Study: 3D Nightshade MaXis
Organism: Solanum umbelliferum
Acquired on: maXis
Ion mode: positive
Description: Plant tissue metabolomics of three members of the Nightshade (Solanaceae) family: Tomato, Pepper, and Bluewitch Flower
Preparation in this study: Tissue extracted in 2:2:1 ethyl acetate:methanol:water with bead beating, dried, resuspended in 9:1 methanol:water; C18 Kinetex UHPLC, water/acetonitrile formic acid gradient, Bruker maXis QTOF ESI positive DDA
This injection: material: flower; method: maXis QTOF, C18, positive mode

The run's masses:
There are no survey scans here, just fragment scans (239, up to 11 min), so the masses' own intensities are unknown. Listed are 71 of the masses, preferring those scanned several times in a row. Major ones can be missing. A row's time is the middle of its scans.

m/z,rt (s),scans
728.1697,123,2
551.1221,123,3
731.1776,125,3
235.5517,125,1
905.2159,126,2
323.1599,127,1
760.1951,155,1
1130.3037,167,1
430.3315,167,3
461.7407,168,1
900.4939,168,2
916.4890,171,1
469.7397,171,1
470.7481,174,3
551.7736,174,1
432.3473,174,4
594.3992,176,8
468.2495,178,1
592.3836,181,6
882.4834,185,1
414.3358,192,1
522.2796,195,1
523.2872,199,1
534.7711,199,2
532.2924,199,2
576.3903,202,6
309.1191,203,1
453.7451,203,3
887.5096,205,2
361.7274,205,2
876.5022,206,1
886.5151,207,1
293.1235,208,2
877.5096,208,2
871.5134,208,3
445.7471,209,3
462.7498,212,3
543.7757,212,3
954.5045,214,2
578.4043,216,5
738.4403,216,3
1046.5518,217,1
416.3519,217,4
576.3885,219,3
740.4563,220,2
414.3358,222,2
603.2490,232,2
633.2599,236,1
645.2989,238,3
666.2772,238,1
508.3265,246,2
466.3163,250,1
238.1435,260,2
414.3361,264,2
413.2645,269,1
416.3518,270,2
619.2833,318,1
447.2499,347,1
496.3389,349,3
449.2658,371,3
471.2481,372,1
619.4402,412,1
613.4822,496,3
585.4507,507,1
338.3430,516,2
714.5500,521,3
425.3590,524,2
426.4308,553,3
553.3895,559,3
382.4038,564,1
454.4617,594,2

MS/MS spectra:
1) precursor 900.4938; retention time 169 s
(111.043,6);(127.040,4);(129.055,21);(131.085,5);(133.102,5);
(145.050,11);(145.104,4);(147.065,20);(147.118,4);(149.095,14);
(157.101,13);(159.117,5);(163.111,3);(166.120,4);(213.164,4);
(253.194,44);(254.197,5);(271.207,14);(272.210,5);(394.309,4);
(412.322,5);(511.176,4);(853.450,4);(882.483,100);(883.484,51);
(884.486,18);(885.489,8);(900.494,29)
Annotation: [M+H]+ of C45H73NO17; a weak lead is CC1CNC2(OC3CC4C5CC=C6CC(OC7OC(CO)C(O)C(OC8OC(CO)C(O)C(O)C8O)C7OC7OC(C)C(O)C(O)C7O)CCC6(C)C5CCC4(C)C3C2C)C(O)C1 or something close to it. Estimated probability 0.52.
Peak assignments:
  m/z 111.043 C6H7O2+
  m/z 129.055 C6H9O3+
  m/z 131.085 C10H11+
  m/z 133.102 C10H13+
  m/z 145.050 C6H9O4+
  m/z 147.065 C6H11O4+
  m/z 147.118 C11H15+
  m/z 149.095 C10H13O+
  m/z 157.101 C12H13+
  m/z 159.117 C12H15+
  m/z 213.164 C16H21+
  m/z 253.194 C19H25+
  m/z 271.207 C19H27O+
  m/z 394.309 C27H40NO+
  m/z 412.322 C27H42NO2+
  m/z 882.483 C45H72NO16+ loss of H2O
  m/z 900.494 C45H74NO17+ precursor

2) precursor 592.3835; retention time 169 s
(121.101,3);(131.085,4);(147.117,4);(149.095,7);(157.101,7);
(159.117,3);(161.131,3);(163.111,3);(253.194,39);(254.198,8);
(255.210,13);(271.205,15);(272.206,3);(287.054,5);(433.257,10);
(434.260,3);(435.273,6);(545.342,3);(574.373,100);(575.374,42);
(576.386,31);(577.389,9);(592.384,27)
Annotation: Likely formula C33H53NO8 ([M+H]+, ion C33H54NO8+). Estimated probability 0.74. Class: Steroids and steroid derivatives.
Peak assignments:
  m/z 131.085 C10H11+
  m/z 147.117 C11H15+
  m/z 149.095 C10H13O+
  m/z 157.101 C12H13+
  m/z 253.194 C19H25+
  m/z 255.210 C19H27+
  m/z 271.205 C19H27O+
  m/z 287.054 C15H11O6+
  m/z 433.257 C25H37O6+ loss of C8H17NO2
  m/z 435.273 C25H39O6+ loss of C8H15NO2
  m/z 574.373 C33H52NO7+ loss of H2O
  m/z 592.384 C33H54NO8+ precursor

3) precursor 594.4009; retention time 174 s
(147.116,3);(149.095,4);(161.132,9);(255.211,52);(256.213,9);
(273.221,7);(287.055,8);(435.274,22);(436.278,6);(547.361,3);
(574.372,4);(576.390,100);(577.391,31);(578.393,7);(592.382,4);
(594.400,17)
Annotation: Likely formula C33H55NO8 ([M+H]+, ion C33H56NO8+). Estimated probability 0.94.
Candidates for C33H55NO8 [M+H]+, with the chance of each:
  CC1CNC2(OC3CC4C5CCC6CC(OC7OC(CO)C(O)C(O)C7O)CCC6(C)C5CCC4(C)C3C2C)C(O)C1 (in silico) 18%
  something else 82%
Peak assignments:
  m/z 161.132 C12H17+
  m/z 255.211 C19H27+
  m/z 273.221 C19H29O+
  m/z 287.055 C15H11O6+
  m/z 435.274 C25H39O6+ loss of C8H17NO2
  m/z 576.390 C33H54NO7+ loss of H2O
  m/z 594.400 C33H56NO8+ precursor

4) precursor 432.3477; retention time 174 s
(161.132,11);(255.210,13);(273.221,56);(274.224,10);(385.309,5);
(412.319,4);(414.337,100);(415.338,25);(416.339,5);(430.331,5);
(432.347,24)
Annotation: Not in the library, but it fragments like 22,26-Imino-5alpha-cholestan-3beta,16beta-diol (CC1CCC(C(C)C2C(O)CC3C4CCC5CC(O)CCC5(C)C4CCC32C)NC1) offset by +13.9793 = +O -H2. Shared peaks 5, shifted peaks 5. Formula C27H45NO3, [M+H]+. Probably CH2 oxidized to a carbonyl; the site is not known. The link is tentative.
Peak assignments:
  m/z 161.132 C12H17+
  m/z 255.210 C19H27+ loss of C8H19NO3
  m/z 273.221 C19H29O+ loss of C8H17NO2
  m/z 414.337 C27H44NO2+ loss of H2O
  m/z 432.347 C27H46NO3+ precursor

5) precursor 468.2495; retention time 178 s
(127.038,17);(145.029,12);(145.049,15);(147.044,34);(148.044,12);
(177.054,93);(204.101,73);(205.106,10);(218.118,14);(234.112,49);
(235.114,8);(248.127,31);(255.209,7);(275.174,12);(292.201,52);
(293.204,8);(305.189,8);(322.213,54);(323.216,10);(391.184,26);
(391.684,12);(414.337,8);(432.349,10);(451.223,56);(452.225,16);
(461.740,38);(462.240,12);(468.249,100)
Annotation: [M+H]+ of C26H33N3O5; a weak lead is COc1cc(C=CC(=O)NCCCCN(CCCN)C(=O)C=Cc2ccc(O)cc2)ccc1O or something close to it. Estimated probability 0.52.
Candidates for C26H33N3O5 [M+H]+, with the chance of each:
  COc1cc(C=CC(=O)NCCCCN(CCCN)C(=O)C=Cc2ccc(O)cc2)ccc1O 11%
  COc1cc(C=CC(=O)NCCCCNCCCNC(=O)C=Cc2ccc(O)cc2)ccc1O 11%
  COc1cc(C=CC(=O)N(CCCCN)CCCNC(=O)C=Cc2ccc(O)cc2)ccc1O 10%
  COc1cc(C=CC(=O)NCCCNCCCCNC(=O)C=Cc2ccc(O)cc2)ccc1O 5%
  something else 63%
Peak assignments:
  m/z 127.038 C6H7O3+
  m/z 145.029 C9H5O2+
  m/z 145.049 C6H9O4+
  m/z 147.044 C9H7O2+
  m/z 177.054 C10H9O3+
  m/z 204.101 C12H14NO2+
  m/z 218.118 C13H16NO2+
  m/z 234.112 C13H16NO3+
  m/z 248.127 C14H18NO3+
  m/z 255.209 C19H27+
  m/z 275.174 C16H23N2O2+ loss of C10H11NO3
  m/z 292.201 C16H26N3O2+ loss of C10H8O3
  m/z 305.189 C22H25O+ loss of C4H9N3O4
  m/z 322.213 C17H28N3O3+ loss of C9H6O2
  m/z 451.223 C26H31N2O5+ loss of NH3
  m/z 468.249 C26H34N3O5+ precursor

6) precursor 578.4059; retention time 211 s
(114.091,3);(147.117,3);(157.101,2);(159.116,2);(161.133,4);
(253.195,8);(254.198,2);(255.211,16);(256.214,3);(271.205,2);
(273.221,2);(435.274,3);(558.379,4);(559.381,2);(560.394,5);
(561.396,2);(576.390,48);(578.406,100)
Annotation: Likely formula C33H55NO7 ([M+H]+, ion C33H56NO7+).

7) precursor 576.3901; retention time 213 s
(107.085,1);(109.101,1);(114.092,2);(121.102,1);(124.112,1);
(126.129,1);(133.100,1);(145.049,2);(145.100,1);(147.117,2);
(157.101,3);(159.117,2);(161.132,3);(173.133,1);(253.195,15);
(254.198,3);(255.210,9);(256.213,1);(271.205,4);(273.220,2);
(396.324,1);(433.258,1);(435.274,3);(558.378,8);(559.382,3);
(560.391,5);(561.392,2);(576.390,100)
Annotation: [M+H]+ of C33H53NO7; a weak lead is 3beta-{O-glucopyranosyloxy}-22alphaN-spirosol-5-ene, CC1CCC2(NC1)OC1CC3C4CC=C5CC(OC6OC(CO)C(O)C(O)C6O)CCC5(C)C4CCC3(C)C1C2C or something close to it. Estimated probability 0.58.
Peak assignments:
  m/z 107.085 C8H11+
  m/z 109.101 C8H13+
  m/z 114.092 C6H12NO+
  m/z 121.102 C9H13+
  m/z 124.112 C8H14N+
  m/z 126.129 C8H16N+
  m/z 133.100 C10H13+
  m/z 145.049 C6H9O4+
  m/z 145.100 C11H13+
  m/z 147.117 C11H15+
  m/z 157.101 C12H13+
  m/z 159.117 C12H15+
  m/z 161.132 C12H17+
  m/z 173.133 C13H17+
  m/z 253.195 C19H25+
  m/z 255.210 C19H27+
  m/z 271.205 C19H27O+
  m/z 273.220 C19H29O+
  m/z 433.258 C25H37O6+ loss of C8H17NO
  m/z 435.274 C25H39O6+ loss of C8H15NO
  m/z 558.378 C33H52NO6+ loss of H2O
  m/z 576.390 C33H54NO7+ precursor

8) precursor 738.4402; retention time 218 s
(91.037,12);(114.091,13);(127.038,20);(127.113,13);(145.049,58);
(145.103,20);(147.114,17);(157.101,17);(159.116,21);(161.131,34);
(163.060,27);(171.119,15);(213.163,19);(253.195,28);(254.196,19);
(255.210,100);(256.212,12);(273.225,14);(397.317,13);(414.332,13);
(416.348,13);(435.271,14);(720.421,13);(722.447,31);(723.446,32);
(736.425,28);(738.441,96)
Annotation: Likely formula C39H63NO12 ([M+H]+, ion C39H64NO12+). Estimated probability 0.75. Class: Steroids and steroid derivatives.
Peak assignments:
  m/z 114.091 C6H12NO+
  m/z 127.038 C6H7O3+
  m/z 127.113 C8H15O+
  m/z 145.049 C6H9O4+
  m/z 157.101 C12H13+
  m/z 159.116 C12H15+
  m/z 163.060 C6H11O5+
  m/z 213.163 C16H21+
  m/z 253.195 C19H25+
  m/z 255.210 C19H27+
  m/z 435.271 C25H39O6+
  m/z 738.441 C39H64NO12+ precursor

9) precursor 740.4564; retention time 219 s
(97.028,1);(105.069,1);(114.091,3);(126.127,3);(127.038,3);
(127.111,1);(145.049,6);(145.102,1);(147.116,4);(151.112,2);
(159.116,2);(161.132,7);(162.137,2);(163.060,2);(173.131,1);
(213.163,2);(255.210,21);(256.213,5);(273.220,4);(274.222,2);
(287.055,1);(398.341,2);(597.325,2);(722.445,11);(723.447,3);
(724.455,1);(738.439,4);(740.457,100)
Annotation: Likely formula C39H65NO12 ([M+H]+, ion C39H66NO12+). Estimated probability 0.89. Class: Steroids and steroid derivatives.
Peak assignments:
  m/z 97.028 C5H5O2+
  m/z 105.069 C8H9+
  m/z 114.091 C6H12NO+
  m/z 126.127 C8H16N+
  m/z 127.038 C6H7O3+
  m/z 127.111 C8H15O+
  m/z 145.049 C6H9O4+
  m/z 145.102 C11H13+
  m/z 147.116 C11H15+
  m/z 151.112 C10H15O+
  m/z 159.116 C12H15+
  m/z 161.132 C12H17+
  m/z 163.060 C6H11O5+
  m/z 213.163 C16H21+
  m/z 255.210 C19H27+
  m/z 273.220 C19H29O+
  m/z 287.055 C15H11O6+
  m/z 398.341 C27H44NO+
  m/z 597.325 C31H49O11+ loss of C8H17NO
  m/z 722.445 C39H64NO11+ loss of H2O
  m/z 740.457 C39H66NO12+ precursor

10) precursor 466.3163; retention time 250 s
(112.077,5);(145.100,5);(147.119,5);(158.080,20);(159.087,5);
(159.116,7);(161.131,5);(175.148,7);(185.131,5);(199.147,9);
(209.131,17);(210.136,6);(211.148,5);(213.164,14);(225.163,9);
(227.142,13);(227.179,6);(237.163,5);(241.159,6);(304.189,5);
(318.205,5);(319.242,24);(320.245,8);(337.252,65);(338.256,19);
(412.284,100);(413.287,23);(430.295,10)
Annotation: Level 3: C26H43NO6 | [M+H]+ | glycocholic acid or isomer | C1(C(C)CCC(=O)NCC(=O)O)CCC2C3C(O)CC4CC(O)CCC4(C)C3CC(O)C12C The spectrum does not separate it from glycohyocholic acid (CC(CCC(=O)NCC(=O)O)C1CCC2C3C(O)C(O)C4CC(O)CCC4(C)C3CCC12C).
Peak assignments:
  m/z 158.080 C7H12NO3+
  m/z 159.116 C12H15+
  m/z 175.148 C13H19+
  m/z 185.131 C14H17+
  m/z 199.147 C15H19+
  m/z 209.131 C16H17+
  m/z 211.148 C16H19+
  m/z 213.164 C16H21+
  m/z 225.163 C17H21+
  m/z 227.142 C16H19O+
  m/z 227.179 C17H23+
  m/z 241.159 C17H21O+
  m/z 319.242 C24H31+
  m/z 337.252 C24H33O+
  m/z 412.284 C26H38NO3+ loss of 3 H2O
  m/z 430.295 C26H40NO4+ loss of 2 H2O

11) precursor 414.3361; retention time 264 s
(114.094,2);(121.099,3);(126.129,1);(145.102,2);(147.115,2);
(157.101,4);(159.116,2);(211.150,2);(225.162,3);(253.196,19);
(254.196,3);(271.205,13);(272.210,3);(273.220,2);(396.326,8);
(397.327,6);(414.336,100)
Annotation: Neutral formula C27H43NO2 ([M+H]+); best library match Solasodine, SMILES CC1CCC2(NC1)OC1CC3C4CC=C5CC(O)CCC5(C)C4CCC3(C)C1C2C.
Peak assignments:
  m/z 126.129 C8H16N+
  m/z 157.101 C12H13+
  m/z 159.116 C12H15+
  m/z 211.150 C16H19+
  m/z 253.196 C19H25+ loss of C8H19NO2
  m/z 271.205 C19H27O+ loss of C8H17NO
  m/z 396.326 C27H42NO+ loss of H2O
  m/z 414.336 C27H44NO2+ precursor

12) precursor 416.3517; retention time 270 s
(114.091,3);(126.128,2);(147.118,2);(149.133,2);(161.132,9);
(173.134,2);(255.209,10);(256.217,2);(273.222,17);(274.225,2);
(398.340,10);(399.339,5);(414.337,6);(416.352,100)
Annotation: Tentative: Tomatidine (C27H45NO2, [M+H]+), CC1CCC2(NC1)OC1CC3C4CCC5CC(O)CCC5(C)C4CCC3(C)C1C2C, or a close isomer.
Peak assignments:
  m/z 161.132 C12H17+
  m/z 255.209 C19H27+ loss of C8H19NO2
  m/z 273.222 C19H29O+ loss of C8H17NO
  m/z 398.340 C27H44NO+ loss of H2O
  m/z 416.352 C27H46NO2+ precursor

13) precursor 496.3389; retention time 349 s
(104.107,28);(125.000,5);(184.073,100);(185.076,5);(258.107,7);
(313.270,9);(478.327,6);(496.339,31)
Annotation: lysophosphatidylcholine; LPC 16:0; C24H50NO7P; [M+H]+.
Peak assignments:
  m/z 104.107 C5H14NO+
  m/z 125.000 C2H6O4P+
  m/z 184.073 C5H15NO4P+
  m/z 478.327 C24H49NO6P+ loss of H2O
  m/z 496.339 C24H51NO7P+ precursor

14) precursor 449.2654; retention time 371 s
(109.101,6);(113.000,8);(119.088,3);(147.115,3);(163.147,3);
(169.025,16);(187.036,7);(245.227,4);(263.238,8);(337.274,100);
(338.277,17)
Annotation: [M+H]+ of C22H41O7P; a weak lead is CCCCCC=CCC=CCCCCCCCC(=O)OCC(O)COP(=O)(O)OC or something close to it. Estimated probability 0.60.
Peak assignments:
  m/z 109.101 C8H13+
  m/z 113.000 CH6O4P+
  m/z 169.025 C4H10O5P+
  m/z 187.036 C4H12O6P+
  m/z 263.238 C18H31O+ loss of C4H11O6P
  m/z 337.274 C21H37O3+ loss of CH5O4P

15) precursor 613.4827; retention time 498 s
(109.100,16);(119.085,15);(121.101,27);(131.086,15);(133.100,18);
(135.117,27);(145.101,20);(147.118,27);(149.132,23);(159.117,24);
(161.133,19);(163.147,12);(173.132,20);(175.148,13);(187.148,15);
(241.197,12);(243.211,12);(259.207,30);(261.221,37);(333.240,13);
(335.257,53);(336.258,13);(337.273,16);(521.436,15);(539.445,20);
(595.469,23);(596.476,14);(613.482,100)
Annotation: Likely formula C39H64O5 ([M+H]+, ion C39H65O5+). Estimated probability 0.95. Class: Glycerolipids.
Peak assignments:
  m/z 109.100 C8H13+
  m/z 119.085 C9H11+
  m/z 121.101 C9H13+
  m/z 131.086 C10H11+
  m/z 133.100 C10H13+
  m/z 135.117 C10H15+
  m/z 145.101 C11H13+
  m/z 149.132 C11H17+
  m/z 159.117 C12H15+
  m/z 161.133 C12H17+
  m/z 163.147 C12H19+
  m/z 173.132 C13H17+
  m/z 175.148 C13H19+
  m/z 187.148 C14H19+
  m/z 243.211 C18H27+
  m/z 259.207 C18H27O+
  m/z 261.221 C18H29O+
  m/z 333.240 C21H33O3+
  m/z 335.257 C21H35O3+
  m/z 337.273 C21H37O3+
  m/z 521.436 C36H57O2+ loss of C3H8O3
  m/z 539.445 C36H59O3+ loss of C3H6O2
  m/z 595.469 C39H63O4+ loss of H2O
  m/z 613.482 C39H65O5+ precursor

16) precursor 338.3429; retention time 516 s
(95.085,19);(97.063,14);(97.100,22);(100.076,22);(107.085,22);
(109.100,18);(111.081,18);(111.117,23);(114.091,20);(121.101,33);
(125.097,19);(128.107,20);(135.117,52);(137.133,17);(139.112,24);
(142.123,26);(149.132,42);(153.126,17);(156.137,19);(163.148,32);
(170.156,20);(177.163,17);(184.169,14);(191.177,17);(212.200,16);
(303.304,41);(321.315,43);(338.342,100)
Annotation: [M+H]+ of FA 22:1 amide, C22H43NO. Estimated probability 0.98.
Peak assignments:
  m/z 95.085 C7H11+
  m/z 97.100 C7H13+
  m/z 100.076 C5H10NO+
  m/z 107.085 C8H11+
  m/z 109.100 C8H13+
  m/z 111.081 C7H11O+
  m/z 111.117 C8H15+
  m/z 114.091 C6H12NO+
  m/z 121.101 C9H13+
  m/z 125.097 C8H13O+
  m/z 128.107 C7H14NO+
  m/z 135.117 C10H15+
  m/z 137.133 C10H17+
  m/z 139.112 C9H15O+ loss of C13H29N
  m/z 142.123 C8H16NO+ loss of C14H28
  m/z 149.132 C11H17+
  m/z 163.148 C12H19+
  m/z 177.163 C13H21+
  m/z 184.169 C11H22NO+ loss of C11H22
  m/z 212.200 C13H26NO+ loss of C9H18
  m/z 303.304 C22H39+ loss of H2O + NH3
  m/z 321.315 C22H41O+ loss of NH3
  m/z 338.342 C22H44NO+ precursor

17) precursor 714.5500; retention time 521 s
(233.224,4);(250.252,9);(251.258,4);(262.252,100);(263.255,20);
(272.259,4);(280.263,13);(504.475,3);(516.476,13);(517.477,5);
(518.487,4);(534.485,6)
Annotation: A weak lead: HexCer 34:2;O3, C40H75NO9, [M+H]+. Estimated probability 0.53.
Peak assignments:
  m/z 250.252 C17H32N+
  m/z 262.252 C18H32N+
  m/z 280.263 C18H34NO+
  m/z 516.476 C34H62NO2+ loss of C6H14O7
  m/z 534.485 C34H64NO3+ loss of C6H12O6

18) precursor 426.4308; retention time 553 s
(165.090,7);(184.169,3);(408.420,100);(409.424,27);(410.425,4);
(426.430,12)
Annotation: Likely formula C27H55NO2 ([M+H]+, ion C27H56NO2+). Estimated probability 0.98.
Candidates for C27H55NO2 [M+H]+, with the chance of each:
  CCCCCNC(=O)CCCCCCCCCCCCCCCCCCCCCO (in silico) 6%
  CCCCCCCCCCCCCCCCCCCC(O)CC(=O)NCCCCC (in silico) 5%
  CCCCCCCCCC(O)CCCCCCCCCCCC(=O)NCCCCC (in silico) 3%
  something else 86%
Peak assignments:
  m/z 408.420 C27H54NO+ loss of H2O
  m/z 426.430 C27H56NO2+ precursor

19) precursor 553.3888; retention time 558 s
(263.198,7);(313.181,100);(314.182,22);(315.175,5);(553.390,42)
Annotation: Likely formula C30H58O5S ([M+Na]+, ion C30H58NaO5S+). Estimated probability 0.71.
Candidates for C30H58O5S [M+Na]+, with the chance of each:
  Didodecyl 3,3'-sulphinylbispropionate, CCCCCCCCCCCCOC(=O)CC[S+]([O-])CCC(=O)OCCCCCCCCCCCC 37%
  something else 63%
Peak assignments:
  m/z 263.198 C15H28NaO2+
  m/z 553.390 C30H58NaO5S+ precursor

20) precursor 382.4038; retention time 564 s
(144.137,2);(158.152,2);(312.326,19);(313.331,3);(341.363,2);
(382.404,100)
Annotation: Likely amylamine-C20:0, CCCCCCCCCCCCCCCCCCCC(=O)NCCCCC or a close isomer (C25H51NO, [M+H]+). Estimated probability 0.83.
Candidates for C25H51NO [M+H]+, with the chance of each:
  amylamine-C20:0, CCCCCCCCCCCCCCCCCCCC(=O)NCCCCC 23%
  CCCCCCCCCCCCCCCCCCCC(=O)NCC(C)CC (in silico) 5%
  CCCCCCCCCCCCCCCCCCCC(=O)NCCC(C)C (in silico) 3%
  something else 69%
Peak assignments:
  m/z 312.326 C20H42NO+ loss of C5H10
  m/z 382.404 C25H52NO+ precursor

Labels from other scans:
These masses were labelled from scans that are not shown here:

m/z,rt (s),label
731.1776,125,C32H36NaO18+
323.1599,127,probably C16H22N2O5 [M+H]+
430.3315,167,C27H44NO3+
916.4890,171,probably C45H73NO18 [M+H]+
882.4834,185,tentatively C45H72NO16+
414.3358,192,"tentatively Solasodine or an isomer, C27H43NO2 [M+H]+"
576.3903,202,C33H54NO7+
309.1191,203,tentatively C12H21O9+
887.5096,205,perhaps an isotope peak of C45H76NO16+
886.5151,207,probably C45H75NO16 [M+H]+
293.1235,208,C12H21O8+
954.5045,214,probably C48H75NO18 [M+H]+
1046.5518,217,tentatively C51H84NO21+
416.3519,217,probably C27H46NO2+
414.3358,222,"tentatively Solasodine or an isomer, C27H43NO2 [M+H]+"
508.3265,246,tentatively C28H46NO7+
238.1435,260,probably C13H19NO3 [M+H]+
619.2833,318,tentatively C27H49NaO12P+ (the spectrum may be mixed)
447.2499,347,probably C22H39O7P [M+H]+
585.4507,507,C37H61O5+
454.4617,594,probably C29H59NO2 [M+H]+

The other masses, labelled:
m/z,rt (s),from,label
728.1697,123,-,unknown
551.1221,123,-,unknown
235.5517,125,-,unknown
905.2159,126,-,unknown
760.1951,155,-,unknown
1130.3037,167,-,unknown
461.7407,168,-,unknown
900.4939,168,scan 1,"tentatively CC1CNC2(OC3CC4C5CC=C6CC(OC7OC(CO)C(O)C(OC8OC(CO)C(O)C(O)C8O)C7OC7OC(C)C(O)C(O)C7O)CCC6(C)C5CCC4(C)C3C2C)C(O)C1 or an isomer, C45H73NO17 [M+H]+"
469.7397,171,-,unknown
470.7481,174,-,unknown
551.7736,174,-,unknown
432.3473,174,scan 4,probably C27H45NO3 [M+H]+
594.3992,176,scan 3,probably C33H55NO8 [M+H]+
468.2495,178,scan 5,"tentatively COc1cc(C=CC(=O)NCCCCN(CCCN)C(=O)C=Cc2ccc(O)cc2)ccc1O or an isomer, C26H33N3O5 [M+H]+"
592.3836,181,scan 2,probably C33H53NO8 [M+H]+
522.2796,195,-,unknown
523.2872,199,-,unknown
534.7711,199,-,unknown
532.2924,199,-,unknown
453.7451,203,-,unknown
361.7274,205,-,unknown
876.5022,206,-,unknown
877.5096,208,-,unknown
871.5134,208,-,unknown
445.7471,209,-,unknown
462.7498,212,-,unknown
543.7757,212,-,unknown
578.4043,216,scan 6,probably C33H55NO7 [M+H]+
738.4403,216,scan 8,probably C39H63NO12 [M+H]+
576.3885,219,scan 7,"tentatively 3beta-{O-glucopyranosyloxy}-22alphaN-spirosol-5-ene or an isomer, C33H53NO7 [M+H]+"
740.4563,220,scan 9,probably C39H65NO12 [M+H]+
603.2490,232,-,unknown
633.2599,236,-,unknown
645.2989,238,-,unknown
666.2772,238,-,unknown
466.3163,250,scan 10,"tentatively glycocholic acid or an isomer, C26H43NO6 [M+H]+"
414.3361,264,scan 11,"putatively Solasodine, C27H43NO2 [M+H]+"
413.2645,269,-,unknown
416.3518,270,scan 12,"tentatively Tomatidine or an isomer, C27H45NO2 [M+H]+"
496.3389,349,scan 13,"LPC 16:0, C24H50NO7P [M+H]+"
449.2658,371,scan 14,"tentatively CCCCCC=CCC=CCCCCCCCC(=O)OCC(O)COP(=O)(O)OC or an isomer, C22H41O7P [M+H]+"
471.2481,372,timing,probably [M+Na]+ of the molecule that gives 449.2658 (tentatively CCCCCC=CCC=CCCCCCCCC(=O)OCC(O)COP(=O)(O)OC or an isomer)
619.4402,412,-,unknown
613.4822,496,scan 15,probably C39H64O5 [M+H]+
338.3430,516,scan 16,"FA 22:1 amide, C22H43NO [M+H]+, usually a lab contaminant"
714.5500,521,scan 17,"tentatively HexCer 34:2;O3, C40H75NO9 [M+H]+"
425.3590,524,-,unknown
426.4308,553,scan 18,probably C27H55NO2 [M+H]+
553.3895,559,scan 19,probably C30H58O5S [M+Na]+
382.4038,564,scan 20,"likely amylamine-C20:0 or an isomer, C25H51NO [M+H]+"

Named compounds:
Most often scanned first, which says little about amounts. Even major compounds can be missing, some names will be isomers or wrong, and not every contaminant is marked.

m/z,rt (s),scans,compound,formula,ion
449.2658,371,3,tentatively CCCCCC=CCC=CCCCCCCCC(=O)OCC(O)COP(=O)(O)OC or an isomer,C22H41O7P,[M+H]+
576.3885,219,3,tentatively 3beta-{O-glucopyranosyloxy}-22alphaN-spirosol-5-ene or an isomer,C33H53NO7,[M+H]+
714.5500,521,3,tentatively HexCer 34:2;O3,C40H75NO9,[M+H]+
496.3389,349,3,LPC 16:0,C24H50NO7P,[M+H]+
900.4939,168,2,tentatively CC1CNC2(OC3CC4C5CC=C6CC(OC7OC(CO)C(O)C(OC8OC(CO)C(O)C(O)C8O)C7OC7OC(C)C(O)C(O)C7O)CCC6(C)C5CCC4(C)C3C2C)C(O)C1 or an isomer,C45H73NO17,[M+H]+
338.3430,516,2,"FA 22:1 amide, usually a lab contaminant",C22H43NO,[M+H]+
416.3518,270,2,tentatively Tomatidine or an isomer,C27H45NO2,[M+H]+
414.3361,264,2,putatively Solasodine,C27H43NO2,[M+H]+
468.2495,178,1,tentatively COc1cc(C=CC(=O)NCCCCN(CCCN)C(=O)C=Cc2ccc(O)cc2)ccc1O or an isomer,C26H33N3O5,[M+H]+
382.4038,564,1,likely amylamine-C20:0 or an isomer,C25H51NO,[M+H]+
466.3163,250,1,tentatively glycocholic acid or an isomer,C26H43NO6,[M+H]+